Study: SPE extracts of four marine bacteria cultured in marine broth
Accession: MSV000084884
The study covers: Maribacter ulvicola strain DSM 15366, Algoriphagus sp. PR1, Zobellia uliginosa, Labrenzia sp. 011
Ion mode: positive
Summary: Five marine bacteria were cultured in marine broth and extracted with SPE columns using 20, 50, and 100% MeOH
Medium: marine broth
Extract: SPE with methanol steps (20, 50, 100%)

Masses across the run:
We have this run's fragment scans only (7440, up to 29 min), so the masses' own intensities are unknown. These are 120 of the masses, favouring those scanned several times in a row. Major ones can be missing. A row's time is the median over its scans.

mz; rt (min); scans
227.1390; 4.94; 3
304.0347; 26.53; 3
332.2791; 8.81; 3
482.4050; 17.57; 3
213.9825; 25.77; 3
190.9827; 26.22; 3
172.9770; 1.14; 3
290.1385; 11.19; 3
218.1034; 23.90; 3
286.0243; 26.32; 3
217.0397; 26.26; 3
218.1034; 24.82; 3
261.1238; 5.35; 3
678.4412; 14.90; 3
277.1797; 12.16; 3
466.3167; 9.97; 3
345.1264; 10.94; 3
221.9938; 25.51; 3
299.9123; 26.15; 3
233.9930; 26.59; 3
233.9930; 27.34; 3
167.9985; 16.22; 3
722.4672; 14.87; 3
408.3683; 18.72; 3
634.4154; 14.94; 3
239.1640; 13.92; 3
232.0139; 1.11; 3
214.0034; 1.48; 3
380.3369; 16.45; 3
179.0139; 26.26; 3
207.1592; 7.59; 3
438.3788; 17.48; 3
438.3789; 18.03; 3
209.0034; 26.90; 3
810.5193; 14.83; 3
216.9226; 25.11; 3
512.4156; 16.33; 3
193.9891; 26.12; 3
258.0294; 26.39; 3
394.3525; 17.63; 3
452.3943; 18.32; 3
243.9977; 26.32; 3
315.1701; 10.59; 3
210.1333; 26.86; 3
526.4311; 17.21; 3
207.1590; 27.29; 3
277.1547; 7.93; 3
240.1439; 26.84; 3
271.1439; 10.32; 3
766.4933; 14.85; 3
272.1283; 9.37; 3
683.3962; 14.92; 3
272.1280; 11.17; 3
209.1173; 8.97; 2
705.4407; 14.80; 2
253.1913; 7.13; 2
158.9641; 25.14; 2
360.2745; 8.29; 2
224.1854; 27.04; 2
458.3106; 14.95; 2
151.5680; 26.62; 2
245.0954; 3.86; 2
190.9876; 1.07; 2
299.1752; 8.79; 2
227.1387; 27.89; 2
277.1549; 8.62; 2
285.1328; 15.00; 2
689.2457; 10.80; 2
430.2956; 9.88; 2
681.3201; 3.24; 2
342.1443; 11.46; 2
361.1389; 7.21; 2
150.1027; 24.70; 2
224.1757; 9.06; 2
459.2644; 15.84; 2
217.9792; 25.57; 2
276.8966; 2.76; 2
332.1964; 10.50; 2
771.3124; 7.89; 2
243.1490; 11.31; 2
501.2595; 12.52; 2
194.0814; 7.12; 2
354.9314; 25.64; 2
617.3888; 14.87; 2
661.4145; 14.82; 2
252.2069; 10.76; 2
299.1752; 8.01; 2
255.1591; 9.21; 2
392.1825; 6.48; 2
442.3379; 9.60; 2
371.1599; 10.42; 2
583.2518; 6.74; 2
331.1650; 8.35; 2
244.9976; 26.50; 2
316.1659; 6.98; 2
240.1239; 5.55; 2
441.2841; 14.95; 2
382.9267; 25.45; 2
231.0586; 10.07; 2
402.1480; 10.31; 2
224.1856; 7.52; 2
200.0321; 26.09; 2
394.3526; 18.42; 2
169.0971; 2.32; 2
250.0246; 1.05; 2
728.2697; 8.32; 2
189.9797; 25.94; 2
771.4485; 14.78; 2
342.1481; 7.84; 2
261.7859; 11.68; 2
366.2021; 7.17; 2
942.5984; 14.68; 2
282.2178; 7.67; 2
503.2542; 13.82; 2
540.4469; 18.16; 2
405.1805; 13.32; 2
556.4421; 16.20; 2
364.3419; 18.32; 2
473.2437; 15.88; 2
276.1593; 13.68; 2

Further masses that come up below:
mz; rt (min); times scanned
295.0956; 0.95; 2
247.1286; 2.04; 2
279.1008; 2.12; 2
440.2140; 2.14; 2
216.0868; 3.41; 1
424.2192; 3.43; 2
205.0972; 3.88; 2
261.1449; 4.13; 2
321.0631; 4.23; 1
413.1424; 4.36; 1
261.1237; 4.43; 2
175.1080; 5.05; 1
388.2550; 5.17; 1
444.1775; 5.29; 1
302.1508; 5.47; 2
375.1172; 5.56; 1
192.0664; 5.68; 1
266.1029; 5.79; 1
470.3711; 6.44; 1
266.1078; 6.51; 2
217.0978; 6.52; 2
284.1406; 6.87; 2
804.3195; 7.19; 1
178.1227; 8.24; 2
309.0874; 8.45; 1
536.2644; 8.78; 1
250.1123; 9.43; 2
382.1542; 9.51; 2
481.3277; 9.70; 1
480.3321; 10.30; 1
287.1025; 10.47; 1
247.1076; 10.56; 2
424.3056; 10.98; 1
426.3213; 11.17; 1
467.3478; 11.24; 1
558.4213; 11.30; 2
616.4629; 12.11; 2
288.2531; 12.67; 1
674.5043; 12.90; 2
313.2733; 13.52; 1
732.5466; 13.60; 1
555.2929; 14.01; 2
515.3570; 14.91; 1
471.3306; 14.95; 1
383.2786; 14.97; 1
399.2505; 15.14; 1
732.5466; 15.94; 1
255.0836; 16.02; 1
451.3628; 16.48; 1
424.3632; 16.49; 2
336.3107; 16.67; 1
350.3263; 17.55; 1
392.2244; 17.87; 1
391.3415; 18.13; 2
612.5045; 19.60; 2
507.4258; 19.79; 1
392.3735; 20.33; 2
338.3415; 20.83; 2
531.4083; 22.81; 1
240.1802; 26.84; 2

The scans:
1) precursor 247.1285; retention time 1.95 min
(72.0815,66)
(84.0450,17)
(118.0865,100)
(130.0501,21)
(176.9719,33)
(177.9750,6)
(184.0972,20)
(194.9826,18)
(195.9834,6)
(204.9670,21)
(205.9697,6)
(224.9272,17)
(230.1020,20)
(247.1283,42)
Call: [M+H]+ of C10H18N2O5; best candidate, uncertain: gamma-glutamylvaline, CC(C)C(NC(=O)CCC(N)C(=O)O)C(=O)O.
Peak assignments:
72.0815 C4H10N+
84.0450 C4H6NO+
118.0865 C5H12NO2+
130.0501 C5H8NO3+
184.0972 C9H14NO3+ loss of CH5NO2
230.1020 C10H16NO5+ loss of NH3
247.1283 precursor
Candidates for C10H18N2O5 [M+H]+, with the chance of each:
gamma-glutamylvaline, CC(C)C(NC(=O)CCC(N)C(=O)O)C(=O)O (66%)
2-amino-5-[[(1S)-1-carboxybutyl]amino]-5-oxopentanoic acid, CCCC(NC(=O)CCC(N)C(=O)O)C(=O)O (4%)
not listed (30%)

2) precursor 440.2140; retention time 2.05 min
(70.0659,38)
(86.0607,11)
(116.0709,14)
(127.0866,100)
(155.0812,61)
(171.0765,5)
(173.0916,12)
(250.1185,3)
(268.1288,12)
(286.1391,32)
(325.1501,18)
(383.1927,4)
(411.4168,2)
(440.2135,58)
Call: Tentatively NCC(=O)N1CCCC1C(=O)N1CC(O)CC1C(=O)NCC(=O)N1CCCC1C(=O)O or a related isomer (C19H29N5O7, [M+H]+).
Peak assignments:
70.0659 C4H8N+
86.0607 C4H8NO+
116.0709 C5H10NO2+
127.0866 C6H11N2O+
155.0812 C7H11N2O2+
171.0765 C7H11N2O3+
173.0916 C7H13N2O3+
268.1288 C12H18N3O4+
286.1391 C12H20N3O5+
325.1501 C14H21N4O5+
383.1927 C17H27N4O6+ loss of C2H3NO
440.2135 precursor
Candidates for C19H29N5O7 [M+H]+, with the chance of each:
NCC(=O)N1CCCC1C(=O)N1CC(O)CC1C(=O)NCC(=O)N1CCCC1C(=O)O (41%)
not listed (59%)

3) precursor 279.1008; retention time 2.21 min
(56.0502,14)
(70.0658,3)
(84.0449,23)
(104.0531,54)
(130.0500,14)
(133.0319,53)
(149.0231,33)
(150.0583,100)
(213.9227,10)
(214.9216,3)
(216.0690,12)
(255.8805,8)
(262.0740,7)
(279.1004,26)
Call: C10H18N2O5S, seen as [M+H]+. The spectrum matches gamma-Glutamylmethionine, C(=O)(CCC(N)C(=O)O)NC(CCSC)C(=O)O (MSI level 2).
Peak assignments:
56.0502 C3H6N+
84.0449 C4H6NO+
104.0531 C4H10NS+
130.0500 C5H8NO3+
133.0319 C5H9O2S+
150.0583 C5H12NO2S+
216.0690 C9H14NO3S+ loss of CH5NO2
262.0740 C10H16NO5S+ loss of NH3
279.1004 precursor

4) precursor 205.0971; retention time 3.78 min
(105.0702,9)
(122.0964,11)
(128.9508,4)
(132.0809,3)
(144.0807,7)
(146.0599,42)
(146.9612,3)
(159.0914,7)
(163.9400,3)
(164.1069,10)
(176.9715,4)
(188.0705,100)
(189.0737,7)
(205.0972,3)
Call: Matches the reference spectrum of Tryptophan. Formula C11H12N2O2, ion [M+H]+, structure NC(Cc1c[nH]c2ccccc12)C(=O)O. Could also be O=C(O)CNCc1c[nH]c2ccccc12.
Peak assignments:
132.0809 C9H10N+ loss of C2H3NO2
144.0807 C10H10N+ loss of CH3NO2
146.0599 C9H8NO+ loss of C2H5NO
159.0914 C10H11N2+ loss of CH2O2
188.0705 C11H10NO2+ loss of NH3
205.0972 precursor

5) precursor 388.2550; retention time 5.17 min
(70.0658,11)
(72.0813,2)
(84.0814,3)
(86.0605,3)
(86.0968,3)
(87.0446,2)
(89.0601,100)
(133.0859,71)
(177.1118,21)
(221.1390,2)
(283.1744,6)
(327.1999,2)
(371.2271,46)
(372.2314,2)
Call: Octaethylene glycol, OCCOCCOCCOCCOCCOCCOCCOCCO; C16H34O9, [M+NH4]+. No standard was run.
Peak assignments:
89.0601 C4H9O2+
133.0859 C6H13O3+
177.1118 C8H17O4+
283.1744 C12H27O7+
371.2271 C16H35O9+ loss of NH3
Candidates for C16H34O9 [M+NH4]+, with the chance of each:
Octaethylene glycol, OCCOCCOCCOCCOCCOCCOCCOCCO (91%)
not listed (9%)

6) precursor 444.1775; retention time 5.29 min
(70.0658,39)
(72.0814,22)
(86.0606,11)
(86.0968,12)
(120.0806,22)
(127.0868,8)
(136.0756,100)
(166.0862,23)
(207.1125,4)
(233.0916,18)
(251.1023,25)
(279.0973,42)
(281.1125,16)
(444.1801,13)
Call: [M+H]+ of C22H25N3O7; probably Tyr-Asp-Phe, NC(Cc1ccc(O)cc1)C(=O)NC(CC(=O)O)C(=O)NC(Cc1ccccc1)C(=O)O or a near isomer.
Peak assignments:
70.0658 C4H8N+
72.0814 C4H10N+
86.0606 C4H8NO+
86.0968 C5H12N+
120.0806 C8H10N+
127.0868 C6H11N2O+
136.0756 C8H10NO+
166.0862 C9H12NO2+
207.1125 C11H15N2O2+
233.0916 C12H13N2O3+
251.1023 C12H15N2O4+
279.0973 C13H15N2O5+
281.1125 C13H17N2O5+
444.1801 precursor

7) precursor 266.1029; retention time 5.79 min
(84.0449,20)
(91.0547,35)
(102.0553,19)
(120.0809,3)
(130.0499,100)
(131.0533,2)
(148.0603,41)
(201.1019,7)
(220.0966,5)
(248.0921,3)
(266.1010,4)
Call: Putatively N-Phenylacetylglutamic acid (C13H15NO5, [M+H]+): O=C(O)CCC(NC(=O)Cc1ccccc1)C(=O)O.
Peak assignments:
84.0449 C4H6NO+
91.0547 C7H7+ benzyl/tropylium
102.0553 C4H8NO2+
130.0499 C5H8NO3+
148.0603 C5H10NO4+
220.0966 C12H14NO3+ loss of CH2O2
266.1010 precursor

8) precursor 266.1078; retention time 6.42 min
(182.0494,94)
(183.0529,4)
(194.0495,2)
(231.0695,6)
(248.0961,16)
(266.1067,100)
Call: [M+H]+ of C11H15N5OS, probably CSc1nc(NCC=C(C)CO)c2[nH]cnc2n1.
Peak assignments:
182.0494 C6H8N5S+ loss of C5H8O
231.0695 C11H11N4S+ loss of H2O + NH3
248.0961 C11H14N5S+ loss of H2O
266.1067 precursor
Candidates for C11H15N5OS [M+H]+, with the chance of each:
CSc1nc(NCC=C(C)CO)c2[nH]cnc2n1 (80%)
not listed (20%)

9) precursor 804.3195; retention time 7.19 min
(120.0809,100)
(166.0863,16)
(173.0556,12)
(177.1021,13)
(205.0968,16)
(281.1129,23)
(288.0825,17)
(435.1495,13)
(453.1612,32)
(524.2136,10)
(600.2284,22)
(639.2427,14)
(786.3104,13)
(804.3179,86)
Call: Tentatively NC(Cc1ccccc1)C(=O)NCC(=O)NC(Cc1ccccc1)C(=O)NC(CC(=O)O)C(=O)NCC(=O)NC(CC(=O)O)C(=O)NC(Cc1ccccc1)C(=O)O or a related isomer (C39H45N7O12, [M+H]+).
Peak assignments:
120.0809 C8H10N+
166.0863 C9H12NO2+
173.0556 C6H9N2O4+
177.1021 C10H13N2O+
205.0968 C11H13N2O2+
453.1612 C19H25N4O9+
786.3104 C39H44N7O11+ loss of H2O
804.3179 precursor
Candidates for C39H45N7O12 [M+H]+, with the chance of each:
NC(Cc1ccccc1)C(=O)NCC(=O)NC(Cc1ccccc1)C(=O)NC(CC(=O)O)C(=O)NCC(=O)NC(CC(=O)O)C(=O)NC(Cc1ccccc1)C(=O)O (31%)
not listed (69%)

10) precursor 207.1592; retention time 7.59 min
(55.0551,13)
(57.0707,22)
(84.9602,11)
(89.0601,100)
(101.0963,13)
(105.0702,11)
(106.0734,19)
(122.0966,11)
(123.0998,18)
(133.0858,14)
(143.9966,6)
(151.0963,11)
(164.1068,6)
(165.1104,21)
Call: [M+H]+ of C10H22O4, probably Triethylene glycol monobutyl ether, CCCCOCCOCCOCCO. Class: Organooxygen compounds.
Peak assignments:
55.0551 C4H7+
57.0707 C4H9+
89.0601 C4H9O2+
101.0963 C6H13O+
105.0702 C8H9+
133.0858 C6H13O3+ loss of C4H10O
151.0963 C6H15O4+ loss of C4H8
Candidates for C10H22O4 [M+H]+, with the chance of each:
Triethylene glycol monobutyl ether, CCCCOCCOCCOCCO (83%)
not listed (17%)

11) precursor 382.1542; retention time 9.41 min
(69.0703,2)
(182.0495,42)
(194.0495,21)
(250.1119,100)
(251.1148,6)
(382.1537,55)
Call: [M+H]+ of C16H23N5O4S, probably CSc1nc(NCC=C(C)C)c2ncn(C3OC(CO)C(O)C3O)c2n1.
Peak assignments:
182.0495 C6H8N5S+
194.0495 C7H8N5S+
250.1119 C11H16N5S+
382.1537 precursor
Candidates for C16H23N5O4S [M+H]+, with the chance of each:
CSc1nc(NCC=C(C)C)c2ncn(C3OC(CO)C(O)C3O)c2n1 (75%)
not listed (25%)

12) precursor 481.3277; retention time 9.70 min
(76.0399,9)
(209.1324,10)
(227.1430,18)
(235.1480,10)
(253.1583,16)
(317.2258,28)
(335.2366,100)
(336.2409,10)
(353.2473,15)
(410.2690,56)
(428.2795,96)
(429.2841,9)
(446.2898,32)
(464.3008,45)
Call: [M+NH4]+ of C26H41NO6; best candidate, uncertain: 7-oxo-glycodeoxycholate, CC(CCC(=O)NCC(=O)O)C1CCC2C3C(=O)CC4CC(O)CCC4(C)C3CC(O)C12C.
Peak assignments:
76.0399 C2H6NO2+
209.1324 C16H17+
227.1430 C16H19O+
235.1480 C18H19+
253.1583 C18H21O+
317.2258 C24H29+
335.2366 C24H31O+
353.2473 C24H33O2+
410.2690 C26H36NO3+
428.2795 C26H38NO4+ loss of 2 H2O + NH3
446.2898 C26H40NO5+ loss of H2O + NH3
464.3008 C26H42NO6+ loss of NH3
Candidates for C26H41NO6 [M+NH4]+, with the chance of each:
7-oxo-glycodeoxycholate, CC(CCC(=O)NCC(=O)O)C1CCC2C3C(=O)CC4CC(O)CCC4(C)C3CC(O)C12C (60%)
not listed (40%)

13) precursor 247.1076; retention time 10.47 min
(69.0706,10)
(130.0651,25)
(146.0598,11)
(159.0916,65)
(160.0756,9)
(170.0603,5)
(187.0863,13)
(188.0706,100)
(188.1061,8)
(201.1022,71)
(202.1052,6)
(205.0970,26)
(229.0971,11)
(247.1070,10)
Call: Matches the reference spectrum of N-Acetyltryptophan. Formula C13H14N2O3, ion [M+H]+, structure c1[nH]c2ccccc2c1CC(N=C(C)O)C(=O)O.
Peak assignments:
130.0651 C9H8N+ indolylmethyl (quinolinium)
146.0598 C9H8NO+
159.0916 C10H11N2+ tryptophan immonium
160.0756 C10H10NO+ loss of C3H5NO2
170.0603 C11H8NO+ loss of C2H7NO2
187.0863 C11H11N2O+ loss of C2H4O2
188.0706 C11H10NO2+ loss of C2H5NO
201.1022 C12H13N2O+ loss of CH2O2
205.0970 C11H13N2O2+ loss of C2H2O
229.0971 C13H13N2O2+ loss of H2O
247.1070 precursor

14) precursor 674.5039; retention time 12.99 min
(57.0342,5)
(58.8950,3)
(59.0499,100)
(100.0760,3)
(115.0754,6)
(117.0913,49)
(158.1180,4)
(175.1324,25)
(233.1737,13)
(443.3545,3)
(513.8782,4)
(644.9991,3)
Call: PPG (11), CC(O)COC(C)COC(C)COC(C)COC(C)COC(C)COC(C)COC(C)COC(C)COC(C)COC(C)CO; C33H68O12, [M+NH4]+. No standard was run.
Peak assignments:
57.0342 C3H5O+
59.0499 C3H7O+
115.0754 C6H11O2+
117.0913 C6H13O2+
175.1324 C9H19O3+
233.1737 C12H25O4+
Candidates for C33H68O12 [M+NH4]+, with the chance of each:
PPG (11), CC(O)COC(C)COC(C)COC(C)COC(C)COC(C)COC(C)COC(C)COC(C)COC(C)COC(C)CO (93%)
not listed (7%)

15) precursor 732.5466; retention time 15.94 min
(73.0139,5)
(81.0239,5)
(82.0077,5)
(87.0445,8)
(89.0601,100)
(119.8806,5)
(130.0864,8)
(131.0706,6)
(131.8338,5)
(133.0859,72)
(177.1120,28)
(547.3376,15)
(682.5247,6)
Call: Tentatively CCCCCCCCCCCCOCCOCCOCCOCCOCCOCCOCCOCCOCCOCCOCCOCCO or a related isomer (C36H74O13, [M+NH4]+).
Peak assignments:
87.0445 C4H7O2+
89.0601 C4H9O2+
131.0706 C6H11O3+
133.0859 C6H13O3+
177.1120 C8H17O4+

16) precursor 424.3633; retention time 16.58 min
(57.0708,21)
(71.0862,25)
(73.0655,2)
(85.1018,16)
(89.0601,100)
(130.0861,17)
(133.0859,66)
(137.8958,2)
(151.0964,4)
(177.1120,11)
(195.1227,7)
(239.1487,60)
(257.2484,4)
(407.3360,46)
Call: [M+NH4]+ of C22H46O6; probably Laureth-5, CCCCCCCCCCCCOCCOCCOCCOCCOCCO or a near isomer.
Peak assignments:
57.0708 C4H9+
71.0862 C5H11+
85.1018 C6H13+
151.0964 C6H15O4+
195.1227 C8H19O5+
239.1487 C10H23O6+
407.3360 C22H47O6+ loss of NH3

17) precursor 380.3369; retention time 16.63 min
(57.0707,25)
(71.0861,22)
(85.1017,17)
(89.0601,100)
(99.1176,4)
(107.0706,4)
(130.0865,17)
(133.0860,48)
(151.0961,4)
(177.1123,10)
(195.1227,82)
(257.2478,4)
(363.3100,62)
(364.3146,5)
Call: [M+NH4]+ of C20H42O5; probably 3,6,9,12-Tetraoxatetracosan-1-ol, CCCCCCCCCCCCOCCOCCOCCOCCO or a near isomer.
Peak assignments:
57.0707 C4H9+
71.0861 C5H11+
85.1017 C6H13+
107.0706 C4H11O3+
151.0961 C6H15O4+
195.1227 C8H19O5+
363.3100 C20H43O5+ loss of NH3

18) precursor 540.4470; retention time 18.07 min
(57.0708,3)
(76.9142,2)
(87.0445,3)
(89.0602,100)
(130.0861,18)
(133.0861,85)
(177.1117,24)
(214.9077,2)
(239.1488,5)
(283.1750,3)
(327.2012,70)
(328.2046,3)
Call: Tentatively CCCCCCCCCCCCCCOCCOCCOCCOCCOCCOCCOCCO or a related isomer (C28H58O8, [M+NH4]+).
Peak assignments:
239.1488 C10H23O6+
327.2012 C14H31O8+

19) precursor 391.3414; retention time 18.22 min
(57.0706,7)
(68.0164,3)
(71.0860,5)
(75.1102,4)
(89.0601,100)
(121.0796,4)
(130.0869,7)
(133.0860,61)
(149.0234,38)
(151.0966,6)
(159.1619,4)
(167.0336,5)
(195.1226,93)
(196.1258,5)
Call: [M+H]+ of C22H46O5; probably 2-[2-[2-(2-tetradecoxyethoxy)ethoxy]ethoxy]ethanol, CCCCCCCCCCCCCCOCCOCCOCCOCCO or a near isomer.
Peak assignments:
57.0706 C4H9+
71.0860 C5H11+
151.0966 C6H15O4+
195.1226 C8H19O5+

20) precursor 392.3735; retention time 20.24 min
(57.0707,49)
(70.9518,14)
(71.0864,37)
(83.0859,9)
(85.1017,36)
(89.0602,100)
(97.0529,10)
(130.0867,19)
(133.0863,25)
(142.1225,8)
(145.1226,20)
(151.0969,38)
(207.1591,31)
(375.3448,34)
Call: Tentatively 1-[2-[2-(2-butoxyethoxy)ethoxy]ethoxy]dodecane, CCCCCCCCCCCCOCCOCCOCCOCCCC or a related isomer (C22H46O4, [M+NH4]+).
Peak assignments:
57.0707 C4H9+
71.0864 C5H11+
83.0859 C6H11+
85.1017 C6H13+
145.1226 C8H17O2+
151.0969 C6H15O4+
207.1591 C10H23O4+
375.3448 C22H47O4+ loss of NH3

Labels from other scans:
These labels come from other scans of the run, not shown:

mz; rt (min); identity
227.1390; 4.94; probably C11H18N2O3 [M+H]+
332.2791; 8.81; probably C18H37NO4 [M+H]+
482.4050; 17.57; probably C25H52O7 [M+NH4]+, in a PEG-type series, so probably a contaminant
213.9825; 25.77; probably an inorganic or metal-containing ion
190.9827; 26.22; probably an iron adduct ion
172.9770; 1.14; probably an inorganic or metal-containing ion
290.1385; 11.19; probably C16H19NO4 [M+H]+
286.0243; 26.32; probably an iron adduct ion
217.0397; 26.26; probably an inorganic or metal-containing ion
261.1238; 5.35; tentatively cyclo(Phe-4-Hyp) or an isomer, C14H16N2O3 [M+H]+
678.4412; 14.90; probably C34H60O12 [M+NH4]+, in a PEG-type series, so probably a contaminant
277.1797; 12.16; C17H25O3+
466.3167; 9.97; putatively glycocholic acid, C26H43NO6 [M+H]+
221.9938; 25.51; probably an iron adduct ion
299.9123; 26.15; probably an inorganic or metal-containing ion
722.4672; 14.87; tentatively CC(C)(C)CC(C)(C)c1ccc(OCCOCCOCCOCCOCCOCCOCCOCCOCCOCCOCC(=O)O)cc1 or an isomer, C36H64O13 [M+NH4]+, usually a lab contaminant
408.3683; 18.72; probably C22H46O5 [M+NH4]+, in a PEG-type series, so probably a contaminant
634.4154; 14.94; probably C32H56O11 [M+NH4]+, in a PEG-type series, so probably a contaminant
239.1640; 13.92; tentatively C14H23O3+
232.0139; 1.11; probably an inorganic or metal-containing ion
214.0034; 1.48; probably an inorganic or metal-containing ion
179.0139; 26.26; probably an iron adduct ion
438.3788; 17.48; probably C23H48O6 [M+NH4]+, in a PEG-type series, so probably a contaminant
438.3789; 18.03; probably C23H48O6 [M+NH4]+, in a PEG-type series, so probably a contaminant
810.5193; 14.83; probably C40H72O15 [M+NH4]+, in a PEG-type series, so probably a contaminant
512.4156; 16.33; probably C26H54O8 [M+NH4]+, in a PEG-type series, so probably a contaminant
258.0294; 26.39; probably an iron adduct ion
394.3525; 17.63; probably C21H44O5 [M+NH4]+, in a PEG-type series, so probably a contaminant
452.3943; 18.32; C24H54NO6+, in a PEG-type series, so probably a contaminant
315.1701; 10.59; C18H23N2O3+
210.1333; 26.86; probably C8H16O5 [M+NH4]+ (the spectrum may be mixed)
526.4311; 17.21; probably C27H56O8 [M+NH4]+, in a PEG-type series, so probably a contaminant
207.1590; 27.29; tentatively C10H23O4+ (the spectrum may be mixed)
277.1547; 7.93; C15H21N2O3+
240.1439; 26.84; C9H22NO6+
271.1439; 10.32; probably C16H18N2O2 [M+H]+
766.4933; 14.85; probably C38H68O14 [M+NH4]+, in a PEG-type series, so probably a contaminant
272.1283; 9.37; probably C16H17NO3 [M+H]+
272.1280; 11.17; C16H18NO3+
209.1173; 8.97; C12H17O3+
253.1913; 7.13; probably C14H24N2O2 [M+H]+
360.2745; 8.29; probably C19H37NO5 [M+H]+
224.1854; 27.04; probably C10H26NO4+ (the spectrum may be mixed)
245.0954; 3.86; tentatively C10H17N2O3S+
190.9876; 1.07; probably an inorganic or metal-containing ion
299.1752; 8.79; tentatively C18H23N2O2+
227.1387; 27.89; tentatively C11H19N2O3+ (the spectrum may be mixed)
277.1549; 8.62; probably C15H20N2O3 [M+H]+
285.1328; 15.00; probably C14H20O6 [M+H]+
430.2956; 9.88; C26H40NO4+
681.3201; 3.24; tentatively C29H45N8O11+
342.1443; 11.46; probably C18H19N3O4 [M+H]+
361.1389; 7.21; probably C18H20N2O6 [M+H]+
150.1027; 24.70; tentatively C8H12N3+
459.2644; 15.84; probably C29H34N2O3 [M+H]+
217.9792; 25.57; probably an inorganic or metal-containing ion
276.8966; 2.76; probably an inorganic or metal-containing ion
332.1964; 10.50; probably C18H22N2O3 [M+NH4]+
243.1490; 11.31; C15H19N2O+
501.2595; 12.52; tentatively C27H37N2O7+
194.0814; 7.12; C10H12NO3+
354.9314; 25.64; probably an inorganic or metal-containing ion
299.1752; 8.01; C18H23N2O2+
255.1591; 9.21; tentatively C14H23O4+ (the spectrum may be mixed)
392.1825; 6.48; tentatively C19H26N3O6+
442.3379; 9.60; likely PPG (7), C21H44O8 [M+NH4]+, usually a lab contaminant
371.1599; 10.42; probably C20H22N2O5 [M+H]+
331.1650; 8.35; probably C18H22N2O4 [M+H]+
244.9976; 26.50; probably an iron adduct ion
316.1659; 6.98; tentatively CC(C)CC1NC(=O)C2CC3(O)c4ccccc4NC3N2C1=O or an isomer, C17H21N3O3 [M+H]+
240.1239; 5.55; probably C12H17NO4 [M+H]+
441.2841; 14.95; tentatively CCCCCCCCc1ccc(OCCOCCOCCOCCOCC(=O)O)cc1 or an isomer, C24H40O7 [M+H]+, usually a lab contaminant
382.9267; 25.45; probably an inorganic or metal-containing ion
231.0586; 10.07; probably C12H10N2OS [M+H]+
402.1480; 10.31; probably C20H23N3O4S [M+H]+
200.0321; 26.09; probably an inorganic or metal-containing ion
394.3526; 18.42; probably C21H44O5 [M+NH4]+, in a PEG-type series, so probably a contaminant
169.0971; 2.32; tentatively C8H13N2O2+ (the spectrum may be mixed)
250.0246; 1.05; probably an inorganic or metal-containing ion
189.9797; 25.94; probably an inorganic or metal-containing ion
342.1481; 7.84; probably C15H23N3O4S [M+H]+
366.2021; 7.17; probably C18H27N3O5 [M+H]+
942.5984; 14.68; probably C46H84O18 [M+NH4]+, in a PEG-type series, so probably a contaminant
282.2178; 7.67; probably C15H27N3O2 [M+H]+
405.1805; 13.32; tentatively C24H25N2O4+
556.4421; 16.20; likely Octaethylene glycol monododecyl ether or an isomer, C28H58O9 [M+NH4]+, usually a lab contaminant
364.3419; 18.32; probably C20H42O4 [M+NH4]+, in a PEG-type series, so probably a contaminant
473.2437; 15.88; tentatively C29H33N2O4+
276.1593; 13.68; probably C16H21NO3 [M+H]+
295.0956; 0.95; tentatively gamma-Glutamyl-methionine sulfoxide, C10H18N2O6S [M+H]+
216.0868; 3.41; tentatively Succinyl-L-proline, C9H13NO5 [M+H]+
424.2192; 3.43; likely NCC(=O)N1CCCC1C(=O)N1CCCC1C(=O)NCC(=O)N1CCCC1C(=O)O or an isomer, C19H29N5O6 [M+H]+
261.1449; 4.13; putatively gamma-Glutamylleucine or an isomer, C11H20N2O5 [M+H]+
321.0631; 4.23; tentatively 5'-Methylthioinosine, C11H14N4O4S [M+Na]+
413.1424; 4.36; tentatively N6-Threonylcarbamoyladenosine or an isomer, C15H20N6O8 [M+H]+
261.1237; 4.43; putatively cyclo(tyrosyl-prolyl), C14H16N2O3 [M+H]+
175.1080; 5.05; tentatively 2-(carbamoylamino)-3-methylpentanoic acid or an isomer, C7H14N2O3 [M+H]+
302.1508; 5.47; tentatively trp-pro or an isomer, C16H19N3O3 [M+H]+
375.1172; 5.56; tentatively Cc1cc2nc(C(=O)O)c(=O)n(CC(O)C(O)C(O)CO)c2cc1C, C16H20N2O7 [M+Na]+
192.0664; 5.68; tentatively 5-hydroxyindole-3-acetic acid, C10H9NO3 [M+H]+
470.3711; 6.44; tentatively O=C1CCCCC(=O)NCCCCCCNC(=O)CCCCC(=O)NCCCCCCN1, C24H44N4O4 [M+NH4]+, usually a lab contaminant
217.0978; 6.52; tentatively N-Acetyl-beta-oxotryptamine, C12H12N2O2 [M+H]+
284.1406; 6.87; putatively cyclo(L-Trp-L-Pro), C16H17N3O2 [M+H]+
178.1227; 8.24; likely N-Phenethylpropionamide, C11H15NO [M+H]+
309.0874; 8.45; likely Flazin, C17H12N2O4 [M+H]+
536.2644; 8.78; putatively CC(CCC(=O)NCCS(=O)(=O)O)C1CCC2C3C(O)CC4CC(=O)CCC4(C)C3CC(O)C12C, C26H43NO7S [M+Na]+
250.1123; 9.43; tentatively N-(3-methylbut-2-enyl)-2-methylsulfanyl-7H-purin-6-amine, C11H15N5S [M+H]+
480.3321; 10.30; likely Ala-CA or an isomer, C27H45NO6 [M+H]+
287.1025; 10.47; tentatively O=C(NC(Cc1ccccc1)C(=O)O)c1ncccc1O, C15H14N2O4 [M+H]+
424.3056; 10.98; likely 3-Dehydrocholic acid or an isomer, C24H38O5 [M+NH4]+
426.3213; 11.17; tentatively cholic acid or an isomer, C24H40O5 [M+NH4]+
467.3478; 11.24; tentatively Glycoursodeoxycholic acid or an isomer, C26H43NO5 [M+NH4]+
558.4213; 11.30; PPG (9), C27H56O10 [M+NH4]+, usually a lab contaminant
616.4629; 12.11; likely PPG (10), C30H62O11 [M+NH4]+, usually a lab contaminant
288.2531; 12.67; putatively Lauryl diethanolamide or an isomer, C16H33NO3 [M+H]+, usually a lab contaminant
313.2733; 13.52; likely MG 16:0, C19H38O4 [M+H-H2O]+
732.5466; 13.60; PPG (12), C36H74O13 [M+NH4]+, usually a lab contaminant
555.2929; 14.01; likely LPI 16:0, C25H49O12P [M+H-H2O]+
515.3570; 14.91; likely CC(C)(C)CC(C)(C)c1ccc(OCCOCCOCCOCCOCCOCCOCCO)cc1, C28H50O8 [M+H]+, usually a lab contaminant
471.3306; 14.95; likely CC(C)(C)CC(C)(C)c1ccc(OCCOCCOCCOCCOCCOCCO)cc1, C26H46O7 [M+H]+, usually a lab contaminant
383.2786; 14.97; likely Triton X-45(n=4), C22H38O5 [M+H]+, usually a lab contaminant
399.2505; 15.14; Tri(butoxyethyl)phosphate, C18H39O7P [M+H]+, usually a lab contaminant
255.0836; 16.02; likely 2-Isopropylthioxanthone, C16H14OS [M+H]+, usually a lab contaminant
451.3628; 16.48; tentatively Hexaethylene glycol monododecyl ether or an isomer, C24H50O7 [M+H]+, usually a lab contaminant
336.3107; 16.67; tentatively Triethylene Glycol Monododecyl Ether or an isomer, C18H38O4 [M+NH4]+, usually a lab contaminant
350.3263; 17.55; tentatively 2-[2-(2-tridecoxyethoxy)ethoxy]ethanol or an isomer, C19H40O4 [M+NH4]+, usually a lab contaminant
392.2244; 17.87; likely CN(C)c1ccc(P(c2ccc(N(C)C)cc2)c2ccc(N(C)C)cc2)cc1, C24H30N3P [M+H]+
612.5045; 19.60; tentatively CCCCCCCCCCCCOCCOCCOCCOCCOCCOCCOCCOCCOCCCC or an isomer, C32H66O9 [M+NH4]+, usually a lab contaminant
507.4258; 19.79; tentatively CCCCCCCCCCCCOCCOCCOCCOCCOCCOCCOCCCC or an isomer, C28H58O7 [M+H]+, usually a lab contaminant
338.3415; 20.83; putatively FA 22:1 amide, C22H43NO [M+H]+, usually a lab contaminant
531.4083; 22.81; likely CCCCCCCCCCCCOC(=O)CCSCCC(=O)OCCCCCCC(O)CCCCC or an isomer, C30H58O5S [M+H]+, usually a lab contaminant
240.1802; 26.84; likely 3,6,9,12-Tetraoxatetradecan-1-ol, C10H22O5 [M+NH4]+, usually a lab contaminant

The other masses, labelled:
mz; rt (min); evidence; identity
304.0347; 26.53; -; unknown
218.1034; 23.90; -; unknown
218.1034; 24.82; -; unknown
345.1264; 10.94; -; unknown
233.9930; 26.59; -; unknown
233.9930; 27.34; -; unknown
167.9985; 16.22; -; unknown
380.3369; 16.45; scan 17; likely 3,6,9,12-Tetraoxatetracosan-1-ol or an isomer, C20H42O5 [M+NH4]+, usually a lab contaminant
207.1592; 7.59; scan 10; likely Triethylene glycol monobutyl ether, C10H22O4 [M+H]+, usually a lab contaminant
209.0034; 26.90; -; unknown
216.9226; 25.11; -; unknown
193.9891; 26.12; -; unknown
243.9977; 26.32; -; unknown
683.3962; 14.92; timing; probably [M+Na]+ of the molecule that gives 678.4412 (C34H60O12), in a PEG-type series, so probably a contaminant
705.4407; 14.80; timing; probably [M+H]+ of the molecule that gives 722.4672 (C36H64O13), usually a lab contaminant
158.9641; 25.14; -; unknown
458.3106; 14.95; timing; probably [M+NH4]+ of the molecule that gives 441.2841 (tentatively CCCCCCCCc1ccc(OCCOCCOCCOCCOCC(=O)O)cc1 or an isomer), usually a lab contaminant
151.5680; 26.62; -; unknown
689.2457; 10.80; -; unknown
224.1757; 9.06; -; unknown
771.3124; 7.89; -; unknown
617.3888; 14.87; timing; probably [M+H]+ of the molecule that gives 634.4154 (C32H56O11), in a PEG-type series, so probably a contaminant
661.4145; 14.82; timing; probably [M+H]+ of the molecule that gives 678.4412 (C34H60O12), in a PEG-type series, so probably a contaminant
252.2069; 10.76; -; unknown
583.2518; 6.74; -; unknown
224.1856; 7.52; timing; probably [M+NH4]+ of the molecule that gives 207.1592 (likely Triethylene glycol monobutyl ether), usually a lab contaminant
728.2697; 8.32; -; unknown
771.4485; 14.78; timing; probably [M+Na]+ of the molecule that gives 766.4933 (C38H68O14), in a PEG-type series, so probably a contaminant
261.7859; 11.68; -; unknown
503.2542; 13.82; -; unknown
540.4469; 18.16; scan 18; tentatively CCCCCCCCCCCCCCOCCOCCOCCOCCOCCOCCOCCO or an isomer, C28H58O8 [M+NH4]+, usually a lab contaminant
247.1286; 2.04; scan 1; tentatively gamma-glutamylvaline, C10H18N2O5 [M+H]+
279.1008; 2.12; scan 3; putatively gamma-Glutamylmethionine, C10H18N2O5S [M+H]+
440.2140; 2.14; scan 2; tentatively NCC(=O)N1CCCC1C(=O)N1CC(O)CC1C(=O)NCC(=O)N1CCCC1C(=O)O or an isomer, C19H29N5O7 [M+H]+
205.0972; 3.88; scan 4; putatively Tryptophan or an isomer, C11H12N2O2 [M+H]+
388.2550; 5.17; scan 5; Octaethylene glycol, C16H34O9 [M+NH4]+, usually a lab contaminant
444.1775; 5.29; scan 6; likely Tyr-Asp-Phe or an isomer, C22H25N3O7 [M+H]+
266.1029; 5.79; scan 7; putatively N-Phenylacetylglutamic acid, C13H15NO5 [M+H]+
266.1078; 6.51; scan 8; likely CSc1nc(NCC=C(C)CO)c2[nH]cnc2n1, C11H15N5OS [M+H]+
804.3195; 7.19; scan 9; tentatively NC(Cc1ccccc1)C(=O)NCC(=O)NC(Cc1ccccc1)C(=O)NC(CC(=O)O)C(=O)NCC(=O)NC(CC(=O)O)C(=O)NC(Cc1ccccc1)C(=O)O or an isomer, C39H45N7O12 [M+H]+
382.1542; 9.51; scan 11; likely CSc1nc(NCC=C(C)C)c2ncn(C3OC(CO)C(O)C3O)c2n1, C16H23N5O4S [M+H]+
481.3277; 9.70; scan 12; tentatively 7-oxo-glycodeoxycholate, C26H41NO6 [M+NH4]+
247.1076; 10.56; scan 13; putatively N-Acetyltryptophan, C13H14N2O3 [M+H]+
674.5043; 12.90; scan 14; PPG (11), C33H68O12 [M+NH4]+, usually a lab contaminant
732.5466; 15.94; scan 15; tentatively CCCCCCCCCCCCOCCOCCOCCOCCOCCOCCOCCOCCOCCOCCOCCOCCO or an isomer, C36H74O13 [M+NH4]+, usually a lab contaminant
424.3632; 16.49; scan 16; likely Laureth-5 or an isomer, C22H46O6 [M+NH4]+, usually a lab contaminant
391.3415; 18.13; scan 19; likely 2-[2-[2-(2-tetradecoxyethoxy)ethoxy]ethoxy]ethanol or an isomer, C22H46O5 [M+H]+, usually a lab contaminant
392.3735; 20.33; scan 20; tentatively 1-[2-[2-(2-butoxyethoxy)ethoxy]ethoxy]dodecane or an isomer, C22H46O4 [M+NH4]+, usually a lab contaminant

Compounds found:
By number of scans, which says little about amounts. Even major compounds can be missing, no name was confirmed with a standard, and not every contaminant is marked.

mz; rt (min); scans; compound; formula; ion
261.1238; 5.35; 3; tentatively cyclo(Phe-4-Hyp) or an isomer; C14H16N2O3; [M+H]+
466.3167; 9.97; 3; putatively glycocholic acid; C26H43NO6; [M+H]+
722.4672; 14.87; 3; tentatively CC(C)(C)CC(C)(C)c1ccc(OCCOCCOCCOCCOCCOCCOCCOCCOCCOCCOCC(=O)O)cc1 or an isomer, usually a lab contaminant; C36H64O13; [M+NH4]+
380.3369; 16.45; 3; likely 3,6,9,12-Tetraoxatetracosan-1-ol or an isomer, usually a lab contaminant; C20H42O5; [M+NH4]+
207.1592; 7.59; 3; likely Triethylene glycol monobutyl ether, usually a lab contaminant; C10H22O4; [M+H]+
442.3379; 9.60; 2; likely PPG (7), usually a lab contaminant; C21H44O8; [M+NH4]+
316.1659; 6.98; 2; tentatively CC(C)CC1NC(=O)C2CC3(O)c4ccccc4NC3N2C1=O or an isomer; C17H21N3O3; [M+H]+
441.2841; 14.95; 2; tentatively CCCCCCCCc1ccc(OCCOCCOCCOCCOCC(=O)O)cc1 or an isomer, usually a lab contaminant; C24H40O7; [M+H]+
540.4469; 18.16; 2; tentatively CCCCCCCCCCCCCCOCCOCCOCCOCCOCCOCCOCCO or an isomer, usually a lab contaminant; C28H58O8; [M+NH4]+
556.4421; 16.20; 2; likely Octaethylene glycol monododecyl ether or an isomer, usually a lab contaminant; C28H58O9; [M+NH4]+
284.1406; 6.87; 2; putatively cyclo(L-Trp-L-Pro); C16H17N3O2; [M+H]+
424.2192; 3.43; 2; likely NCC(=O)N1CCCC1C(=O)N1CCCC1C(=O)NCC(=O)N1CCCC1C(=O)O or an isomer; C19H29N5O6; [M+H]+
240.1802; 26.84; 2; likely 3,6,9,12-Tetraoxatetradecan-1-ol, usually a lab contaminant; C10H22O5; [M+NH4]+
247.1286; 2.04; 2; tentatively gamma-glutamylvaline; C10H18N2O5; [M+H]+
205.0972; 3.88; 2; putatively Tryptophan or an isomer; C11H12N2O2; [M+H]+
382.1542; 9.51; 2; likely CSc1nc(NCC=C(C)C)c2ncn(C3OC(CO)C(O)C3O)c2n1; C16H23N5O4S; [M+H]+
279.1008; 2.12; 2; putatively gamma-Glutamylmethionine; C10H18N2O5S; [M+H]+
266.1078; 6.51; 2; likely CSc1nc(NCC=C(C)CO)c2[nH]cnc2n1; C11H15N5OS; [M+H]+
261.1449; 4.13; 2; putatively gamma-Glutamylleucine or an isomer; C11H20N2O5; [M+H]+
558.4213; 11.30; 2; PPG (9), usually a lab contaminant; C27H56O10; [M+NH4]+
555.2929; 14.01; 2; likely LPI 16:0; C25H49O12P; [M+H-H2O]+
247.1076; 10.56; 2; putatively N-Acetyltryptophan; C13H14N2O3; [M+H]+
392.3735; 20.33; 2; tentatively 1-[2-[2-(2-butoxyethoxy)ethoxy]ethoxy]dodecane or an isomer, usually a lab contaminant; C22H46O4; [M+NH4]+
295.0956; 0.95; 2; tentatively gamma-Glutamyl-methionine sulfoxide; C10H18N2O6S; [M+H]+
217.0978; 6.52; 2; tentatively N-Acetyl-beta-oxotryptamine; C12H12N2O2; [M+H]+
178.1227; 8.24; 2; likely N-Phenethylpropionamide; C11H15NO; [M+H]+
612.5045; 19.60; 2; tentatively CCCCCCCCCCCCOCCOCCOCCOCCOCCOCCOCCOCCOCCCC or an isomer, usually a lab contaminant; C32H66O9; [M+NH4]+
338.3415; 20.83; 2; putatively FA 22:1 amide, usually a lab contaminant; C22H43NO; [M+H]+
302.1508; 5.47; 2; tentatively trp-pro or an isomer; C16H19N3O3; [M+H]+
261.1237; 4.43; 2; putatively cyclo(tyrosyl-prolyl); C14H16N2O3; [M+H]+
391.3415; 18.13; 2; likely 2-[2-[2-(2-tetradecoxyethoxy)ethoxy]ethoxy]ethanol or an isomer, usually a lab contaminant; C22H46O5; [M+H]+
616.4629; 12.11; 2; likely PPG (10), usually a lab contaminant; C30H62O11; [M+NH4]+
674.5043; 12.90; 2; PPG (11), usually a lab contaminant; C33H68O12; [M+NH4]+
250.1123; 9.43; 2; tentatively N-(3-methylbut-2-enyl)-2-methylsulfanyl-7H-purin-6-amine; C11H15N5S; [M+H]+
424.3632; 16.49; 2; likely Laureth-5 or an isomer, usually a lab contaminant; C22H46O6; [M+NH4]+
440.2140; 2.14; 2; tentatively NCC(=O)N1CCCC1C(=O)N1CC(O)CC1C(=O)NCC(=O)N1CCCC1C(=O)O or an isomer; C19H29N5O7; [M+H]+
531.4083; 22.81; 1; likely CCCCCCCCCCCCOC(=O)CCSCCC(=O)OCCCCCCC(O)CCCCC or an isomer, usually a lab contaminant; C30H58O5S; [M+H]+
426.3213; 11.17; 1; tentatively cholic acid or an isomer; C24H40O5; [M+NH4]+
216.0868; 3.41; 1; tentatively Succinyl-L-proline; C9H13NO5; [M+H]+
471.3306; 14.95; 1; likely CC(C)(C)CC(C)(C)c1ccc(OCCOCCOCCOCCOCCOCCO)cc1, usually a lab contaminant; C26H46O7; [M+H]+
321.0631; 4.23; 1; tentatively 5'-Methylthioinosine; C11H14N4O4S; [M+Na]+
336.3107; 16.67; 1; tentatively Triethylene Glycol Monododecyl Ether or an isomer, usually a lab contaminant; C18H38O4; [M+NH4]+
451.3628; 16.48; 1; tentatively Hexaethylene glycol monododecyl ether or an isomer, usually a lab contaminant; C24H50O7; [M+H]+
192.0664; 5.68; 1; tentatively 5-hydroxyindole-3-acetic acid; C10H9NO3; [M+H]+
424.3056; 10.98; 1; likely 3-Dehydrocholic acid or an isomer; C24H38O5; [M+NH4]+
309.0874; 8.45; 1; likely Flazin; C17H12N2O4; [M+H]+
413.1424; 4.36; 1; tentatively N6-Threonylcarbamoyladenosine or an isomer; C15H20N6O8; [M+H]+
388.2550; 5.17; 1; Octaethylene glycol, usually a lab contaminant; C16H34O9; [M+NH4]+
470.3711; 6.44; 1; tentatively O=C1CCCCC(=O)NCCCCCCNC(=O)CCCCC(=O)NCCCCCCN1, usually a lab contaminant; C24H44N4O4; [M+NH4]+
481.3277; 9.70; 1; tentatively 7-oxo-glycodeoxycholate; C26H41NO6; [M+NH4]+
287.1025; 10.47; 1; tentatively O=C(NC(Cc1ccccc1)C(=O)O)c1ncccc1O; C15H14N2O4; [M+H]+
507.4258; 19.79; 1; tentatively CCCCCCCCCCCCOCCOCCOCCOCCOCCOCCOCCCC or an isomer, usually a lab contaminant; C28H58O7; [M+H]+
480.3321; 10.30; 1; likely Ala-CA or an isomer; C27H45NO6; [M+H]+
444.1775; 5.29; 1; likely Tyr-Asp-Phe or an isomer; C22H25N3O7; [M+H]+
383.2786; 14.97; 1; likely Triton X-45(n=4), usually a lab contaminant; C22H38O5; [M+H]+
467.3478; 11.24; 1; tentatively Glycoursodeoxycholic acid or an isomer; C26H43NO5; [M+NH4]+
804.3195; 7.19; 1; tentatively NC(Cc1ccccc1)C(=O)NCC(=O)NC(Cc1ccccc1)C(=O)NC(CC(=O)O)C(=O)NCC(=O)NC(CC(=O)O)C(=O)NC(Cc1ccccc1)C(=O)O or an isomer; C39H45N7O12; [M+H]+
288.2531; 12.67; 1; putatively Lauryl diethanolamide or an isomer, usually a lab contaminant; C16H33NO3; [M+H]+
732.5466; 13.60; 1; PPG (12), usually a lab contaminant; C36H74O13; [M+NH4]+
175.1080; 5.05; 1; tentatively 2-(carbamoylamino)-3-methylpentanoic acid or an isomer; C7H14N2O3; [M+H]+
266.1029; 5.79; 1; putatively N-Phenylacetylglutamic acid; C13H15NO5; [M+H]+
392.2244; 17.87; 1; likely CN(C)c1ccc(P(c2ccc(N(C)C)cc2)c2ccc(N(C)C)cc2)cc1; C24H30N3P; [M+H]+
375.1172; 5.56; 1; tentatively Cc1cc2nc(C(=O)O)c(=O)n(CC(O)C(O)C(O)CO)c2cc1C; C16H20N2O7; [M+Na]+
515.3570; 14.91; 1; likely CC(C)(C)CC(C)(C)c1ccc(OCCOCCOCCOCCOCCOCCOCCO)cc1, usually a lab contaminant; C28H50O8; [M+H]+
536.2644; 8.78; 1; putatively CC(CCC(=O)NCCS(=O)(=O)O)C1CCC2C3C(O)CC4CC(=O)CCC4(C)C3CC(O)C12C; C26H43NO7S; [M+Na]+
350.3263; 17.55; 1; tentatively 2-[2-(2-tridecoxyethoxy)ethoxy]ethanol or an isomer, usually a lab contaminant; C19H40O4; [M+NH4]+
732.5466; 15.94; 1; tentatively CCCCCCCCCCCCOCCOCCOCCOCCOCCOCCOCCOCCOCCOCCOCCOCCO or an isomer, usually a lab contaminant; C36H74O13; [M+NH4]+
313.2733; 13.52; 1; likely MG 16:0; C19H38O4; [M+H-H2O]+
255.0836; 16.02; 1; likely 2-Isopropylthioxanthone, usually a lab contaminant; C16H14OS; [M+H]+
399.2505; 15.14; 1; Tri(butoxyethyl)phosphate, usually a lab contaminant; C18H39O7P; [M+H]+